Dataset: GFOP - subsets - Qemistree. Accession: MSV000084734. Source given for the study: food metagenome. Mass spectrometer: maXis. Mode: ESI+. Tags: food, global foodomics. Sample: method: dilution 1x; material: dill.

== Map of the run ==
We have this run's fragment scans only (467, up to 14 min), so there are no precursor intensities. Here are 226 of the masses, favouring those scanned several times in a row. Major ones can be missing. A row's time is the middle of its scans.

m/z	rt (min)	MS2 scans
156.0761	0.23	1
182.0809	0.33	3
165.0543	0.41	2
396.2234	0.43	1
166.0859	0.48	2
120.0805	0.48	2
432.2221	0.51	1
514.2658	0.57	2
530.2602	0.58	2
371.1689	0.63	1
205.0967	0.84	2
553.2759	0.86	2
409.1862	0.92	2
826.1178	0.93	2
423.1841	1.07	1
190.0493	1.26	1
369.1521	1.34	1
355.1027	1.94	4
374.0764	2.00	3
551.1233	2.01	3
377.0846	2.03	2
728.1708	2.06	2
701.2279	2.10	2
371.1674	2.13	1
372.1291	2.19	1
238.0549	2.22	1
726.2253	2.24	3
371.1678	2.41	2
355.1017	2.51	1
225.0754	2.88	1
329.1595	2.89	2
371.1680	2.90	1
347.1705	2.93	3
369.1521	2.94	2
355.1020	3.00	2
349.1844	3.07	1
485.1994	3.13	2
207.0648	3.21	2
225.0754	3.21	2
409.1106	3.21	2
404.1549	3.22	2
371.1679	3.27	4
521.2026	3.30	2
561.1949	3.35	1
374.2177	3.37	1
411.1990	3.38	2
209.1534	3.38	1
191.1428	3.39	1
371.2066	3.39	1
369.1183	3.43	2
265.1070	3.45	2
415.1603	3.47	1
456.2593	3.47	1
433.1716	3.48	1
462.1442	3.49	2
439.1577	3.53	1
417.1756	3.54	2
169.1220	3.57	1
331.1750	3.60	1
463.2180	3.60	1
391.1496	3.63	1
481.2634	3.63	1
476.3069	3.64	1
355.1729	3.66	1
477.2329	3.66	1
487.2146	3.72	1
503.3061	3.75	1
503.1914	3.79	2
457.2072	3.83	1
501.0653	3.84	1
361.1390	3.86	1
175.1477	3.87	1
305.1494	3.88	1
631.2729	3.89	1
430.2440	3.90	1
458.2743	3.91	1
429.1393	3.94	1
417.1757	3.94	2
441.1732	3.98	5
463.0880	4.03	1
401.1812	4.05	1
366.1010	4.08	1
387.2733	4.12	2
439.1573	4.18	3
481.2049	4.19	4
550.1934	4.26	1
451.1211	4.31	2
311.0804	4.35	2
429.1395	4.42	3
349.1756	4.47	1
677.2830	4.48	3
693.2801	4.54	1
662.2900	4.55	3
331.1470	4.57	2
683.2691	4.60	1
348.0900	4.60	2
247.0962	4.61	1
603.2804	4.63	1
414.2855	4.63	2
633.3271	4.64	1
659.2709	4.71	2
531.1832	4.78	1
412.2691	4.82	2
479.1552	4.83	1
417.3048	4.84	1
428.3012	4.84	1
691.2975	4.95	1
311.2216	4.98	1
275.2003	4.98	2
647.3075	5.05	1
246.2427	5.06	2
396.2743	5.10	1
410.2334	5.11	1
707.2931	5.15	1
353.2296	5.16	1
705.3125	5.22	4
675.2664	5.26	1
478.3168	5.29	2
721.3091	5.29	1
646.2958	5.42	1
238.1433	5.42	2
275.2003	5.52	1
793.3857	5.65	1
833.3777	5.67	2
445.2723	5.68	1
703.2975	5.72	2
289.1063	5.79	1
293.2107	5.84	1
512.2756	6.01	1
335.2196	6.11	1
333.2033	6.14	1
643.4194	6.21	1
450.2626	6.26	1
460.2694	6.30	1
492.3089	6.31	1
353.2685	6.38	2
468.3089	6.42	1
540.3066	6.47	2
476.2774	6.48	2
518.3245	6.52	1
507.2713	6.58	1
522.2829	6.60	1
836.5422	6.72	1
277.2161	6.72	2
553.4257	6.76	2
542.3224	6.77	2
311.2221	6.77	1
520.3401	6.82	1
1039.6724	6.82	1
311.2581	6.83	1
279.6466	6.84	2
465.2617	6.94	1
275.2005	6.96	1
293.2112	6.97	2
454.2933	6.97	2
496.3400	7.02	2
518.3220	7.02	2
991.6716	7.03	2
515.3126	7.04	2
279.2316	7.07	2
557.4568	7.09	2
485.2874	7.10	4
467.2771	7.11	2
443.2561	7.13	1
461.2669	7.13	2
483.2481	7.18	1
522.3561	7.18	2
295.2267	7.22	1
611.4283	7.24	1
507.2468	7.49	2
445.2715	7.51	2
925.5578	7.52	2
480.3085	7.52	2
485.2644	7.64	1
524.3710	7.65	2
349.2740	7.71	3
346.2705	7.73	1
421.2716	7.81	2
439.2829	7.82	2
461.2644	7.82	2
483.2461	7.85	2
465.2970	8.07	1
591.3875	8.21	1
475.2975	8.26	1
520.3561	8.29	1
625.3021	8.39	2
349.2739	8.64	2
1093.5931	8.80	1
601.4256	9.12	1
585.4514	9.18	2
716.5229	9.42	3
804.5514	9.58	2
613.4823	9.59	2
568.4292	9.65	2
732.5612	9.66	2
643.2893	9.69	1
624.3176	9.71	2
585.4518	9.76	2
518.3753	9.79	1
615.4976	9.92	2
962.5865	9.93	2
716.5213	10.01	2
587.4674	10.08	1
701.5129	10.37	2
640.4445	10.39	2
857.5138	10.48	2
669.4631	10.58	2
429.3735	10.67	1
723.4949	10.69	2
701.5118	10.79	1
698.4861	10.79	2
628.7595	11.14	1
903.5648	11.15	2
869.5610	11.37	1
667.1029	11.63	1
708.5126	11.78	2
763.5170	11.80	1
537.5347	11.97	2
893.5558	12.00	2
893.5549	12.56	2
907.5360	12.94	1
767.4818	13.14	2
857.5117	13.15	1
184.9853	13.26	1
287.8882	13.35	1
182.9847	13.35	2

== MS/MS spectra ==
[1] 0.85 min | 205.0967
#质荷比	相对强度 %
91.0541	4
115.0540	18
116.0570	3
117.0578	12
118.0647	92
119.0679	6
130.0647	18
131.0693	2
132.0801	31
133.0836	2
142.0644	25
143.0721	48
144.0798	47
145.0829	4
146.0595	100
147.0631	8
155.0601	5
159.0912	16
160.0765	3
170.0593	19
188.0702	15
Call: Neutral formula C11H12N2O2 ([M+H]+); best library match Tryptophan, SMILES NC(Cc1c[nH]c2ccccc12)C(=O)O.
Assigned peaks: 188.0702 C11H10NO2+; 170.0593 C11H8NO+; 159.0912 C10H11N2+ tryptophan immonium; 146.0595 C9H8NO+; 144.0798 C10H10N+; 143.0721 C10H9N+•; 142.0644 C10H8N+; 132.0801 C9H10N+; 130.0647 C9H8N+ indolylmethyl (quinolinium); 118.0647 C8H8N+; 117.0578 C8H7N+•; 115.0540 C9H7+; 91.0541 C7H7+

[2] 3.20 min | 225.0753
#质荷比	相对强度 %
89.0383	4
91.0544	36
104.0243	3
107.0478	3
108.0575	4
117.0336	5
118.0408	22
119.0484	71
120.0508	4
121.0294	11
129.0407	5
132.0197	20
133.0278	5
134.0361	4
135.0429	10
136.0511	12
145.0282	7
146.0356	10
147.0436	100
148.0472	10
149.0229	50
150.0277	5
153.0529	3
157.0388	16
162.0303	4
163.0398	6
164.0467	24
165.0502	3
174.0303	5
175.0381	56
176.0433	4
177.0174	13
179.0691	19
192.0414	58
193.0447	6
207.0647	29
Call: Neutral formula C11H12O5 ([M+H]+); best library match Sinapic acid, SMILES COc1cc(C=CC(=O)O)cc(OC)c1O.
Assigned peaks: 207.0647 C11H11O4+; 192.0414 C10H8O4+•; 179.0691 C10H11O3+; 177.0174 C9H5O4+; 175.0381 C10H7O3+; 164.0467 C9H8O3+•; 149.0229 C8H5O3+; 147.0436 C9H7O2+ coumaroyl acylium; 146.0356 C9H6O2+•; 145.0282 C9H5O2+; 135.0429 C8H7O2+; 119.0484 C8H7O+; 118.0408 C8H6O+•; 117.0336 C8H5O+; 91.0544 C7H7+ benzyl/tropylium; 89.0383 C7H5+

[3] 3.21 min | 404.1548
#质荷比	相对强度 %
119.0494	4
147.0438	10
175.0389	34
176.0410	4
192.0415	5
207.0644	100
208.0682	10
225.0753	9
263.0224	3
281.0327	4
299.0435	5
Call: Sinapoylhexoside, COc1cc(C=CC(=O)OC2OC(CO)C(O)C(O)C2O)cc(OC)c1O or a close isomer (C17H22O10, [M+NH4]+).
Ranked candidates for C17H22O10 [M+NH4]+: Sinapoylhexoside, COc1cc(C=CC(=O)OC2OC(CO)C(O)C(O)C2O)cc(OC)c1O: 0.37; Sinapic acid O-glucoside, COc1cc(C=CC(=O)O)cc(OC)c1OC1OC(CO)C(O)C(O)C1O: 0.13; none of these: 0.50
Assigned peaks: 225.0753 C11H13O5+; 207.0644 C11H11O4+; 175.0389 C10H7O3+; 147.0438 C9H7O2+

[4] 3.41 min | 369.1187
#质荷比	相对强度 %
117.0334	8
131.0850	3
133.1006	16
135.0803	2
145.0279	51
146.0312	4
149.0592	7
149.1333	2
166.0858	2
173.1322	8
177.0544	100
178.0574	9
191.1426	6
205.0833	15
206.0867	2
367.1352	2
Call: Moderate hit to 4-Feruloylquinic acid, COc1cc(C=CC(=O)OC2C(O)CC(O)(C(=O)O)CC2O)ccc1O; C17H20O9 as [M+H]+. The formula is firmer than the structure. The spectrum does not separate it from 3-O-Feruloylquinic acid (COc1cc(C=CC(=O)OC2CC(O)(C(=O)O)CC(O)C2O)ccc1O).
Assigned peaks: 177.0544 C10H9O3+; 149.0592 C9H9O2+; 145.0279 C9H5O2+; 117.0334 C8H5O+

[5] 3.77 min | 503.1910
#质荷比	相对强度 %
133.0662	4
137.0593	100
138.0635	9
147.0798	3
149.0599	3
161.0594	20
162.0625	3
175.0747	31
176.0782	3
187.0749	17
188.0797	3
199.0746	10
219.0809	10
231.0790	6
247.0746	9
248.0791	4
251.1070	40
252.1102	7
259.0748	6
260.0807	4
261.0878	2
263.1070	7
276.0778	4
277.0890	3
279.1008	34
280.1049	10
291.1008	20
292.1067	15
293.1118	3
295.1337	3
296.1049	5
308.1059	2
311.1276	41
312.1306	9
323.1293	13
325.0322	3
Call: [M+H-H2O]+, C26H32O11, COc1cc(C2Oc3c(OC)cc(C=CCO)cc3C2CO)ccc1OC1OC(CO)C(O)C(O)C1O, Dehydrodiconiferyl alcohol 4-O-beta-D-glucopyranoside [level 2] Regioisomers cannot be ruled out by MS2.
Assigned peaks: 311.1276 C19H19O4+; 295.1337 C19H19O3+; 291.1008 C19H15O3+; 279.1008 C18H15O3+; 263.1070 C18H15O2+; 259.0748 C18H11O2+; 251.1070 C17H15O2+; 247.0746 C17H11O2+; 231.0790 C17H11O+; 219.0809 C16H11O+; 199.0746 C13H11O2+; 187.0749 C12H11O2+; 175.0747 C11H11O2+; 161.0594 C10H9O2+; 147.0798 C10H11O+; 137.0593 C8H9O2+

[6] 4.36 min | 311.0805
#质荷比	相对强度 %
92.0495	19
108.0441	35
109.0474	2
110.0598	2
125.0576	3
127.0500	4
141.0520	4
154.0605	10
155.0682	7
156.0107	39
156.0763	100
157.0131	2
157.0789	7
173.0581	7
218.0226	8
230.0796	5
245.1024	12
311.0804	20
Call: [M+H]+ of C12H14N4O4S, probably Sulfadimethoxine, COc1cc(NS(=O)(=O)c2ccc(N)cc2)nc(OC)n1. Class: Benzene and substituted derivatives.
Ranked candidates for C12H14N4O4S [M+H]+: Sulfadimethoxine, COc1cc(NS(=O)(=O)c2ccc(N)cc2)nc(OC)n1: 0.79; sulphamoprine, COc1cc(OC)nc(NS(=O)(=O)c2ccc(N)cc2)n1: 0.09; Sulfadoxine, COc1ncnc(NS(=O)(=O)c2ccc(N)cc2)c1OC: 0.05; none of these: 0.07
Assigned peaks: 311.0804 C12H15N4O4S+ precursor; 245.1024 C12H13N4O2+; 218.0226 C6H8N3O4S+; 156.0763 C6H10N3O2+; 156.0107 C6H6NO2S+; 154.0605 C6H8N3O2+; 127.0500 C5H7N2O2+; 108.0441 C6H6NO+; 92.0495 C6H6N+

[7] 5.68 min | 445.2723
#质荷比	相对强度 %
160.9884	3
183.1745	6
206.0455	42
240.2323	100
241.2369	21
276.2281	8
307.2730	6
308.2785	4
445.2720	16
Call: [M+Na]+ of C20H42N2O5S; probably CCCCCCCCCCCC(=O)NCCC[N+](C)(C)CC(O)CS(=O)(=O)[O-] or a near isomer. Class: Fatty Acyls.
Assigned peaks: 445.2720 C20H42N2NaO5S+ precursor; 276.2281 C16H31NNaO+; 240.2323 C15H30NO+; 183.1745 C12H23O+

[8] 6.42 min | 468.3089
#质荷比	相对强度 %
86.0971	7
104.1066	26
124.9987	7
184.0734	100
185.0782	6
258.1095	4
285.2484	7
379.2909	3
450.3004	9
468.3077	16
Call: Fragments are those of a lysophosphatidylcholine. Mass fits LPC 14:0, C22H46NO7P, as [M+H]+. The spectrum gives chain length, not branching or attachment site.
Assigned peaks: 468.3077 C22H47NO7P+ precursor; 184.0734 C5H15NO4P+; 124.9987 C2H6O4P+; 104.1066 C5H14NO+; 86.0971 C5H12N+

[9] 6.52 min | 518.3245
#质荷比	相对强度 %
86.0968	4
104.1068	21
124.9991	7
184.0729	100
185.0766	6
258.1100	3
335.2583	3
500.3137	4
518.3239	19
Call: [M+H]+ of LPC 18:3, C26H48NO7P (rule-based lipid annotation).
Assigned peaks: 518.3239 C26H49NO7P+ precursor; 500.3137 C26H47NO6P+; 184.0729 C5H15NO4P+; 124.9991 C2H6O4P+; 104.1068 C5H14NO+

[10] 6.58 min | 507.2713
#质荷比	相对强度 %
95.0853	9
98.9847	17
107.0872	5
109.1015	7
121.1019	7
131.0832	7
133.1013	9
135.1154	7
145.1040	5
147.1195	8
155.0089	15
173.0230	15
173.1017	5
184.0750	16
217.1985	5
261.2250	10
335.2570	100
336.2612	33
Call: Tentatively the lipid LPG 18:3 (C24H43O9P, [M+H]+). A better scan would help confirm this.
Assigned peaks: 335.2570 C21H35O3+; 133.1013 C10H13+; 121.1019 C9H13+; 109.1015 C8H13+; 98.9847 H4O4P+; 95.0853 C7H11+

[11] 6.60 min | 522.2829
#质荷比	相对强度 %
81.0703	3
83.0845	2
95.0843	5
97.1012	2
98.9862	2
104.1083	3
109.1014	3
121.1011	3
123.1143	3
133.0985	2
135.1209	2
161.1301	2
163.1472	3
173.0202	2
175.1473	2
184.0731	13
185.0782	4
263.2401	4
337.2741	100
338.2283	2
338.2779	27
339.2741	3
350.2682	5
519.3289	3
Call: Tentatively the lipid LPS 18:2 (C24H44NO9P, [M+H]+).
Assigned peaks: 350.2682 C21H36NO3+; 337.2741 C21H37O3+; 184.0731 C5H15NO4P+

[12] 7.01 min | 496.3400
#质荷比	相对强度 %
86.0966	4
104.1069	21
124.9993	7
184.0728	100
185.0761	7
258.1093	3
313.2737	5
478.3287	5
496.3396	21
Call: [M+H]+ of LPC 16:0, C24H50NO7P (rule-based lipid annotation).
Assigned peaks: 496.3396 C24H51NO7P+ precursor; 478.3287 C24H49NO6P+; 313.2737 C19H37O3+; 184.0728 C5H15NO4P+; 124.9993 C2H6O4P+; 104.1069 C5H14NO+

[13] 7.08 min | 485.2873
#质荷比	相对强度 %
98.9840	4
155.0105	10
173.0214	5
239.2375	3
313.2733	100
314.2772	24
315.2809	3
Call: [M+H]+ of LPG 16:0, C22H45O9P; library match, given at the level the spectrum supports. (lysophosphatidylglycerol).
Assigned peaks: 313.2733 C19H37O3+; 239.2375 C16H31O+; 173.0214 C3H10O6P+; 155.0105 C3H8O5P+

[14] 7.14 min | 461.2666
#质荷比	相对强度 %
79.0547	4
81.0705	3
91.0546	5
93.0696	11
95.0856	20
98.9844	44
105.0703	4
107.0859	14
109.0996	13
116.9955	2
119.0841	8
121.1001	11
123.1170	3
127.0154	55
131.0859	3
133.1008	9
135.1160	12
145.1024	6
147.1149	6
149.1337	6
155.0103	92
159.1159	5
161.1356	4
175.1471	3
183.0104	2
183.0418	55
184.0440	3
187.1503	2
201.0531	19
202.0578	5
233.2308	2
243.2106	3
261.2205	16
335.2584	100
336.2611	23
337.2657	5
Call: Tentatively CCC=CCC=CCC=CCCCCCCCC(=O)OCC(O)COP(=O)(O)OCC or a related isomer (C23H41O7P, [M+H]+). Class: Glycerophospholipids.
Ranked candidates for C23H41O7P [M+H]+: CCC=CCC=CCC=CCCCCCCCC(=O)OCC(O)COP(=O)(O)OCC: 0.43; CCC=CCC=CCC=CCCCCCCCC(=O)OC(CO)COP(=O)(O)OCC (in silico): 0.04; none of these: 0.53
Assigned peaks: 335.2584 C21H35O3+; 261.2205 C18H29O+; 201.0531 C5H14O6P+; 183.0418 C5H12O5P+; 159.1159 C12H15+; 155.0103 C3H8O5P+; 135.1160 C10H15+; 133.1008 C10H13+; 127.0154 C2H8O4P+; 121.1001 C9H13+; 107.0859 C8H11+; 105.0703 C8H9+; 98.9844 H4O4P+; 95.0856 C7H11+; 93.0696 C7H9+; 91.0546 C7H7+

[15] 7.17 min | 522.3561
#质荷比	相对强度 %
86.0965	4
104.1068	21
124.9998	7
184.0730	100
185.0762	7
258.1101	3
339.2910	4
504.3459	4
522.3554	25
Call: lysophosphatidylcholine; LPC 18:1; C26H52NO7P; [M+H]+.
Assigned peaks: 522.3554 C26H53NO7P+ precursor; 504.3459 C26H51NO6P+; 184.0730 C5H15NO4P+; 124.9998 C2H6O4P+; 104.1068 C5H14NO+

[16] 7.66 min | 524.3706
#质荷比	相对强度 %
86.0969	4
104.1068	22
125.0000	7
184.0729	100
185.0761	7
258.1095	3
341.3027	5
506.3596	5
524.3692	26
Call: [M+H]+ of LPC 18:0, C26H54NO7P (rule-based lipid annotation). The spectrum gives chain length, not branching or attachment site.
Assigned peaks: 524.3692 C26H55NO7P+ precursor; 506.3596 C26H53NO6P+; 341.3027 C21H41O3+; 184.0729 C5H15NO4P+; 125.0000 C2H6O4P+; 104.1068 C5H14NO+; 86.0969 C5H12N+

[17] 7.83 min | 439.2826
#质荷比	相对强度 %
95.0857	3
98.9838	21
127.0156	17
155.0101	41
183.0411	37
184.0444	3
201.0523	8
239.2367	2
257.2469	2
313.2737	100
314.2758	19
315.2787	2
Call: Tentatively CCCCCCCCCCCCCCCC(=O)OCC(O)COP(=O)(O)OCC or a related isomer (C21H43O7P, [M+H]+).
Assigned peaks: 313.2737 C19H37O3+; 201.0523 C5H14O6P+; 183.0411 C5H12O5P+; 155.0101 C3H8O5P+; 127.0156 C2H8O4P+; 98.9838 H4O4P+

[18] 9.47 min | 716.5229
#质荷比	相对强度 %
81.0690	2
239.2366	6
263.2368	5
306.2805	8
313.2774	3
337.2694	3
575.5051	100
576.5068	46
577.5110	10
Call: Fragments are those of a phosphatidylethanolamine. Mass fits PE 34:2, C39H74NO8P, as [M+H]+. Sum composition; the individual chains are not resolved.
Assigned peaks: 575.5051 C37H67O4+; 263.2368 C18H31O+; 239.2366 C16H31O+

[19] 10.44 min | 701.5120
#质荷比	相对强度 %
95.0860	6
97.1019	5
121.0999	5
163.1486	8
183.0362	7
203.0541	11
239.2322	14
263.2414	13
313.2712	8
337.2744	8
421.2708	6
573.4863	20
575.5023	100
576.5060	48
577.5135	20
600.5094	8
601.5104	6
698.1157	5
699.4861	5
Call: Tentatively 1-palmitoyl-2-linoleoyl-glycero-3-phosphoethanol, CCCCCC=CCC=CCCCCCCCC(=O)OC(COC(=O)CCCCCCCCCCCCCCC)COP(=O)(O)OCC or a related isomer (C39H73O8P, [M+H]+). Class: Glycerophospholipids.
Assigned peaks: 575.5023 C37H67O4+; 573.4863 C37H65O4+; 421.2708 C21H42O6P+; 337.2744 C21H37O3+; 163.1486 C12H19+; 97.1019 C7H13+; 95.0860 C7H11+

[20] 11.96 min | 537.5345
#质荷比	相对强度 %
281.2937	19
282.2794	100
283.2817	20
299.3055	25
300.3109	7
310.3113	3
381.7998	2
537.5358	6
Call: Tentatively N-[2-(hexadecanoylamino)ethyl]hexadecanamide, CCCCCCCCCCCCCCCC(=O)NCCNC(=O)CCCCCCCCCCCCCCC or a related isomer (C34H68N2O2, [M+H]+). Class: Fatty Acyls.
Assigned peaks: 537.5358 C34H69N2O2+ precursor; 299.3055 C18H39N2O+; 282.2794 C18H36NO+; 281.2937 C18H37N2+

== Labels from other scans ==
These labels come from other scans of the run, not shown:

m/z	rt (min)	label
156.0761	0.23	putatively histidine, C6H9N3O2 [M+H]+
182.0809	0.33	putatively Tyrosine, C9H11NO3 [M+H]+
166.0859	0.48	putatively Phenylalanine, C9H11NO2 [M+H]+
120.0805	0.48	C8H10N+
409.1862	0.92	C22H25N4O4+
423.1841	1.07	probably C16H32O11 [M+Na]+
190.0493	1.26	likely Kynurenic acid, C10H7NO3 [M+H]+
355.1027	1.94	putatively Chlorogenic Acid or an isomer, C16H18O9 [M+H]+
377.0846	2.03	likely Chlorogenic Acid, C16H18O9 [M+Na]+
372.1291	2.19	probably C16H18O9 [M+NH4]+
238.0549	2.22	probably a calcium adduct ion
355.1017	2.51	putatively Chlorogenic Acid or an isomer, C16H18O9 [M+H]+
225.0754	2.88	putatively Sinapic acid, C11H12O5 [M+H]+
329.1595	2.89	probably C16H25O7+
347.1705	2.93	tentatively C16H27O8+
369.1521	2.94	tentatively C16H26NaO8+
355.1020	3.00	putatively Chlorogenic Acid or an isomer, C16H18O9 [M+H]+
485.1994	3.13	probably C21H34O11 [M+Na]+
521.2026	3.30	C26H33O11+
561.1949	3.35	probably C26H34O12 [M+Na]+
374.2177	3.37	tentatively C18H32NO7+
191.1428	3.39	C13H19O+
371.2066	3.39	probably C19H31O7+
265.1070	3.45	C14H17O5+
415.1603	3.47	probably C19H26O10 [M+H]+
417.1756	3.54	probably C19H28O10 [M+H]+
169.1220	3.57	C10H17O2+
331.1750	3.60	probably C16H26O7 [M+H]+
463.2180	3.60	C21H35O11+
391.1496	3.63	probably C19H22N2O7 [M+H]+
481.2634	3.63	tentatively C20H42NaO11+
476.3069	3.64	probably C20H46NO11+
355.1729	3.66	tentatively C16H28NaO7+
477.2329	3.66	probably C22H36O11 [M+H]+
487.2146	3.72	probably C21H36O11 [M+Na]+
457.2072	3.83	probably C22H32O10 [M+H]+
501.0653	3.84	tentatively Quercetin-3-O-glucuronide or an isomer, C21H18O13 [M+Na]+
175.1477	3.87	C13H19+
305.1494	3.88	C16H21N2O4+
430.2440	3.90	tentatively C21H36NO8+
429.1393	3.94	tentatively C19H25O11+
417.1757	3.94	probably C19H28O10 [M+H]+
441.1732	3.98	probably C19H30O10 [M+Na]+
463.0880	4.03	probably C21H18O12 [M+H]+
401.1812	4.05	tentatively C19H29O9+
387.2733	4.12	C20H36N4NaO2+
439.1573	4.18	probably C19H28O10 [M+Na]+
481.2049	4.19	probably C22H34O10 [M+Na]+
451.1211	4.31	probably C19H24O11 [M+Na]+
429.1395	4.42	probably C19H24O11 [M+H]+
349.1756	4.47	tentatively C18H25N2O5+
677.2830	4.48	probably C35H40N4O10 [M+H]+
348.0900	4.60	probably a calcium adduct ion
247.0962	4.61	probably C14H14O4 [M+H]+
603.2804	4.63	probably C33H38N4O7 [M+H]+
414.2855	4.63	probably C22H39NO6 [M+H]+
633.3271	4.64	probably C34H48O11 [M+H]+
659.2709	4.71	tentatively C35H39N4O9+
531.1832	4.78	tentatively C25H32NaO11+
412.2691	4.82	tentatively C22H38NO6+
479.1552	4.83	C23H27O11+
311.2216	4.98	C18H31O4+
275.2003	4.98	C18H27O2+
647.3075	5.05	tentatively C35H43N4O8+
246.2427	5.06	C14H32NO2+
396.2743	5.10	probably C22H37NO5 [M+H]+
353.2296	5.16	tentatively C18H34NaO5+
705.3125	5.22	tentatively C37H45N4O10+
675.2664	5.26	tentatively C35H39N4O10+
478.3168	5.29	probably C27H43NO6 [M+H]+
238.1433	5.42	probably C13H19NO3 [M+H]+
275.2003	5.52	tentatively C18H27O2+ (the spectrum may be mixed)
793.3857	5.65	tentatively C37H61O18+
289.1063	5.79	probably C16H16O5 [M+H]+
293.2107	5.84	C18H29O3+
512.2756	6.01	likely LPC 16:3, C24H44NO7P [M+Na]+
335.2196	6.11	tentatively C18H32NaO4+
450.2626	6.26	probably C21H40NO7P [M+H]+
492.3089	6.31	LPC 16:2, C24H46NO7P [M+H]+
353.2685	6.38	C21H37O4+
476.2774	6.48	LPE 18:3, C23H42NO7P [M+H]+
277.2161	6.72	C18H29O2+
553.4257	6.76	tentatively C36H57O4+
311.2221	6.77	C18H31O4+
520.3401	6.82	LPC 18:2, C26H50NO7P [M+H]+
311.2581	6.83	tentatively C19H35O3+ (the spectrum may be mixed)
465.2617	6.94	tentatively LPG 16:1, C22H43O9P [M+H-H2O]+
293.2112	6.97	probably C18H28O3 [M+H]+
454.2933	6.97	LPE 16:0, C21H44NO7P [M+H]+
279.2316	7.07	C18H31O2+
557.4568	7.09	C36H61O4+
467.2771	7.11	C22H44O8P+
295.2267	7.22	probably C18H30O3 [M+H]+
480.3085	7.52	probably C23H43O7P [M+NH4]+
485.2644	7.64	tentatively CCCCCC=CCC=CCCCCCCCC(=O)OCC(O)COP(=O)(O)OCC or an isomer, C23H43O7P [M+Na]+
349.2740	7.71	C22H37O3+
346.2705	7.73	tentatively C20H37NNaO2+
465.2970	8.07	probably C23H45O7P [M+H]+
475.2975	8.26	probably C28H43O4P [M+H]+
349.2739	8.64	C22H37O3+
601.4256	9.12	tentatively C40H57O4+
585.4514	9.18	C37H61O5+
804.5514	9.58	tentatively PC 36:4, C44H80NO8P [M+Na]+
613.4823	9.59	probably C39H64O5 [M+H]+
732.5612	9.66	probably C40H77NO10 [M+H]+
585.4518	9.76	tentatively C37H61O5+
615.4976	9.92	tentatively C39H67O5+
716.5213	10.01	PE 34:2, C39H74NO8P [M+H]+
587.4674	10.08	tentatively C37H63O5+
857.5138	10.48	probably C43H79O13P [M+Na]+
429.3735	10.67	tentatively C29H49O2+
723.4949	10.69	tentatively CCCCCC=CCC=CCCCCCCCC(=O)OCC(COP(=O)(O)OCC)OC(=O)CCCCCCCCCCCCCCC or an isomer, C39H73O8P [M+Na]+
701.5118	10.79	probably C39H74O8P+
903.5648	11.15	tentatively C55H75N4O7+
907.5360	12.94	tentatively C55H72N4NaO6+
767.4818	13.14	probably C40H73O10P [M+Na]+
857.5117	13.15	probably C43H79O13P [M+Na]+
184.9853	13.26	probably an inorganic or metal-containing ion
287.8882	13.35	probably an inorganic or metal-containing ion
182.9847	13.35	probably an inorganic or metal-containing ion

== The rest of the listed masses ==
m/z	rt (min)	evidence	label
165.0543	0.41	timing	probably [M+H-NH3]+ of the molecule that gives 182.0809 (putatively Tyrosine)
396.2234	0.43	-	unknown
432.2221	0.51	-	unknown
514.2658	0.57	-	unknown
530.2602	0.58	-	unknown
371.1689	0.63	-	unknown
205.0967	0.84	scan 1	putatively Tryptophan, C11H12N2O2 [M+H]+
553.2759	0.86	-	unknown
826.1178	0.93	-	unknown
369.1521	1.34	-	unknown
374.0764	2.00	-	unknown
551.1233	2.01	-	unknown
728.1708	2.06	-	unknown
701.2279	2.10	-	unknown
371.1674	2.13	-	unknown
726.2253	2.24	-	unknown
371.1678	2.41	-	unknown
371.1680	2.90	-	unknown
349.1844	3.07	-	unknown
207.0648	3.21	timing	probably [M+H-H2O]+ of the molecule that gives 225.0754 (putatively Sinapic acid)
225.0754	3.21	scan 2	putatively Sinapic acid, C11H12O5 [M+H]+
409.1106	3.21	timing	probably [M+Na]+ of the molecule that gives 404.1549 (Sinapoylhexoside or an isomer)
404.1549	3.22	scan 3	Sinapoylhexoside or an isomer, C17H22O10 [M+NH4]+
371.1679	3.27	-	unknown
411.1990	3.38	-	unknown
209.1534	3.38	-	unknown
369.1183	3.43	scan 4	tentatively 4-Feruloylquinic acid or an isomer, C17H20O9 [M+H]+
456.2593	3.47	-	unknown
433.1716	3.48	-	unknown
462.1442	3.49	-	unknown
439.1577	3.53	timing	probably [M+Na]+ of the molecule that gives 417.1756 (C19H28O10)
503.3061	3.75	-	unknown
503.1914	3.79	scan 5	putatively Dehydrodiconiferyl alcohol 4-O-beta-D-glucopyranoside or an isomer, C26H32O11 [M+H-H2O]+
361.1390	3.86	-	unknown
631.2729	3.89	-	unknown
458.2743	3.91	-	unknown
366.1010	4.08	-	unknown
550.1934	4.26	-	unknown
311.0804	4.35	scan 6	likely Sulfadimethoxine, C12H14N4O4S [M+H]+, often an added standard
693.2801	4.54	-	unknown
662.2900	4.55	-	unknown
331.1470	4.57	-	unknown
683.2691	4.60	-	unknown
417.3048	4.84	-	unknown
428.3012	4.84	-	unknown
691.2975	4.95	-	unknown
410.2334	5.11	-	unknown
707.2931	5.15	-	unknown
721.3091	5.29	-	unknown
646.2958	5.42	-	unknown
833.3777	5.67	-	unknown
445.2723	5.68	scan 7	likely CCCCCCCCCCCC(=O)NCCC[N+](C)(C)CC(O)CS(=O)(=O)[O-] or an isomer, C20H42N2O5S [M+Na]+, usually a lab contaminant
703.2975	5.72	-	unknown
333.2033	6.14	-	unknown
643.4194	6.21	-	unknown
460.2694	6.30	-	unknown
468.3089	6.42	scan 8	LPC 14:0, C22H46NO7P [M+H]+
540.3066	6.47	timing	probably [M+Na]+ of the molecule that gives 518.3245 (LPC 18:3)
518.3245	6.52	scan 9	LPC 18:3, C26H48NO7P [M+H]+
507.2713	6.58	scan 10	tentatively LPG 18:3, C24H43O9P [M+H]+
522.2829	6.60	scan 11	tentatively LPS 18:2, C24H44NO9P [M+H]+
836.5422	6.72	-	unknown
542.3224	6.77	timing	probably [M+Na]+ of the molecule that gives 520.3401 (LPC 18:2)
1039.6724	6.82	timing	probably [2M+H]+ of the molecule that gives 520.3401 (LPC 18:2)
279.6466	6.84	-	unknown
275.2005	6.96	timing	probably [M+H-H2O]+ of the molecule that gives 293.2112 (C18H28O3)
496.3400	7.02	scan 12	LPC 16:0, C24H50NO7P [M+H]+
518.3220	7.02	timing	probably [M+Na]+ of the molecule that gives 496.3400 (LPC 16:0)
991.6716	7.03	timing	probably [2M+H]+ of the molecule that gives 496.3400 (LPC 16:0)
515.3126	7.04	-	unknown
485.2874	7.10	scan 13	putatively LPG 16:0, C22H45O9P [M+H]+
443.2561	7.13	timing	probably [M+H-H2O]+ of the molecule that gives 461.2669 (tentatively CCC=CCC=CCC=CCCCCCCCC(=O)OCC(O)COP(=O)(O)OCC or an isomer)
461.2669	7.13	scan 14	tentatively CCC=CCC=CCC=CCCCCCCCC(=O)OCC(O)COP(=O)(O)OCC or an isomer, C23H41O7P [M+H]+
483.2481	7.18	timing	probably [M+Na]+ of the molecule that gives 461.2669 (tentatively CCC=CCC=CCC=CCCCCCCCC(=O)OCC(O)COP(=O)(O)OCC or an isomer)
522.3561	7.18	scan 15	LPC 18:1, C26H52NO7P [M+H]+
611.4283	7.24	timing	probably [2M+Na]+ of the molecule that gives 295.2267 (C18H30O3)
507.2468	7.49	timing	probably [M+2Na-H]+ of the molecule that gives 480.3085 (C23H43O7P)
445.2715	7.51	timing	probably [M+H-H2O]+ of the molecule that gives 480.3085 (C23H43O7P)
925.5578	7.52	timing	probably [2M+H]+ of the molecule that gives 480.3085 (C23H43O7P)
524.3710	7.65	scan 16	LPC 18:0, C26H54NO7P [M+H]+
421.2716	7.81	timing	probably [M+H-H2O]+ of the molecule that gives 439.2829 (tentatively CCCCCCCCCCCCCCCC(=O)OCC(O)COP(=O)(O)OCC or an isomer)
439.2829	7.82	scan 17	tentatively CCCCCCCCCCCCCCCC(=O)OCC(O)COP(=O)(O)OCC or an isomer, C21H43O7P [M+H]+
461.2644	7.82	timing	probably [M+Na]+ of the molecule that gives 439.2829 (tentatively CCCCCCCCCCCCCCCC(=O)OCC(O)COP(=O)(O)OCC or an isomer)
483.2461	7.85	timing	probably [M+2Na-H]+ of the molecule that gives 439.2829 (tentatively CCCCCCCCCCCCCCCC(=O)OCC(O)COP(=O)(O)OCC or an isomer)
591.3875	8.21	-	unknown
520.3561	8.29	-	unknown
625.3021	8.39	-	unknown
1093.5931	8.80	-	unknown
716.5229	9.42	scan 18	PE 34:2, C39H74NO8P [M+H]+
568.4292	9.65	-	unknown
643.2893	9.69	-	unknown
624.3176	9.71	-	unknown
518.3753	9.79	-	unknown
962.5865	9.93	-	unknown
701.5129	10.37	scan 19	tentatively 1-palmitoyl-2-linoleoyl-glycero-3-phosphoethanol or an isomer, C39H73O8P [M+H]+
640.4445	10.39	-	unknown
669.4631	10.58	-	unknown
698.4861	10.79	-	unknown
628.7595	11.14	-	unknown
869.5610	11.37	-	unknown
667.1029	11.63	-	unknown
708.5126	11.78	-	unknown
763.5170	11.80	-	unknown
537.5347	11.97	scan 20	tentatively N-[2-(hexadecanoylamino)ethyl]hexadecanamide or an isomer, C34H68N2O2 [M+H]+, usually a lab contaminant
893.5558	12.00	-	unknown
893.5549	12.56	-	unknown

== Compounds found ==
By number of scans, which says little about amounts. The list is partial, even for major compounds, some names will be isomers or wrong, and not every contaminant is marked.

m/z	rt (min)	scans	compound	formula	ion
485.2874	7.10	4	putatively LPG 16:0	C22H45O9P	[M+H]+
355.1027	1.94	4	putatively Chlorogenic Acid or an isomer	C16H18O9	[M+H]+
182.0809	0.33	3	putatively Tyrosine	C9H11NO3	[M+H]+
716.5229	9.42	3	PE 34:2	C39H74NO8P	[M+H]+
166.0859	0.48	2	putatively Phenylalanine	C9H11NO2	[M+H]+
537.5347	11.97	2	tentatively N-[2-(hexadecanoylamino)ethyl]hexadecanamide or an isomer, usually a lab contaminant	C34H68N2O2	[M+H]+
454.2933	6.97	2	LPE 16:0	C21H44NO7P	[M+H]+
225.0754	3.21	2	putatively Sinapic acid	C11H12O5	[M+H]+
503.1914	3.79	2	putatively Dehydrodiconiferyl alcohol 4-O-beta-D-glucopyranoside or an isomer	C26H32O11	[M+H-H2O]+
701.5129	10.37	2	tentatively 1-palmitoyl-2-linoleoyl-glycero-3-phosphoethanol or an isomer	C39H73O8P	[M+H]+
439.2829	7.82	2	tentatively CCCCCCCCCCCCCCCC(=O)OCC(O)COP(=O)(O)OCC or an isomer	C21H43O7P	[M+H]+
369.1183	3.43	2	tentatively 4-Feruloylquinic acid or an isomer	C17H20O9	[M+H]+
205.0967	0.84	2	putatively Tryptophan	C11H12N2O2	[M+H]+
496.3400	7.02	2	LPC 16:0	C24H50NO7P	[M+H]+
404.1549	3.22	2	Sinapoylhexoside or an isomer	C17H22O10	[M+NH4]+
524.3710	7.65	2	LPC 18:0	C26H54NO7P	[M+H]+
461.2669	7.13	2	tentatively CCC=CCC=CCC=CCCCCCCCC(=O)OCC(O)COP(=O)(O)OCC or an isomer	C23H41O7P	[M+H]+
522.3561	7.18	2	LPC 18:1	C26H52NO7P	[M+H]+
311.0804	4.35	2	likely Sulfadimethoxine, often an added standard	C12H14N4O4S	[M+H]+
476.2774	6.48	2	LPE 18:3	C23H42NO7P	[M+H]+
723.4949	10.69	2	tentatively CCCCCC=CCC=CCCCCCCCC(=O)OCC(COP(=O)(O)OCC)OC(=O)CCCCCCCCCCCCCCC or an isomer	C39H73O8P	[M+Na]+
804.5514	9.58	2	tentatively PC 36:4	C44H80NO8P	[M+Na]+
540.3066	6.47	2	LPC 18:3	C26H48NO7P	probably [M+Na]+
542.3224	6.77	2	LPC 18:2	C26H50NO7P	probably [M+Na]+
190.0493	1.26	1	likely Kynurenic acid	C10H7NO3	[M+H]+
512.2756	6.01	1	likely LPC 16:3	C24H44NO7P	[M+Na]+
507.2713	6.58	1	tentatively LPG 18:3	C24H43O9P	[M+H]+
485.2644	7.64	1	tentatively CCCCCC=CCC=CCCCCCCCC(=O)OCC(O)COP(=O)(O)OCC or an isomer	C23H43O7P	[M+Na]+
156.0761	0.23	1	putatively histidine	C6H9N3O2	[M+H]+
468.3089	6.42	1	LPC 14:0	C22H46NO7P	[M+H]+
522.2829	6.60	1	tentatively LPS 18:2	C24H44NO9P	[M+H]+
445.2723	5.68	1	likely CCCCCCCCCCCC(=O)NCCC[N+](C)(C)CC(O)CS(=O)(=O)[O-] or an isomer, usually a lab contaminant	C20H42N2O5S	[M+Na]+
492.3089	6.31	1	LPC 16:2	C24H46NO7P	[M+H]+
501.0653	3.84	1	tentatively Quercetin-3-O-glucuronide or an isomer	C21H18O13	[M+Na]+
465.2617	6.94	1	tentatively LPG 16:1	C22H43O9P	[M+H-H2O]+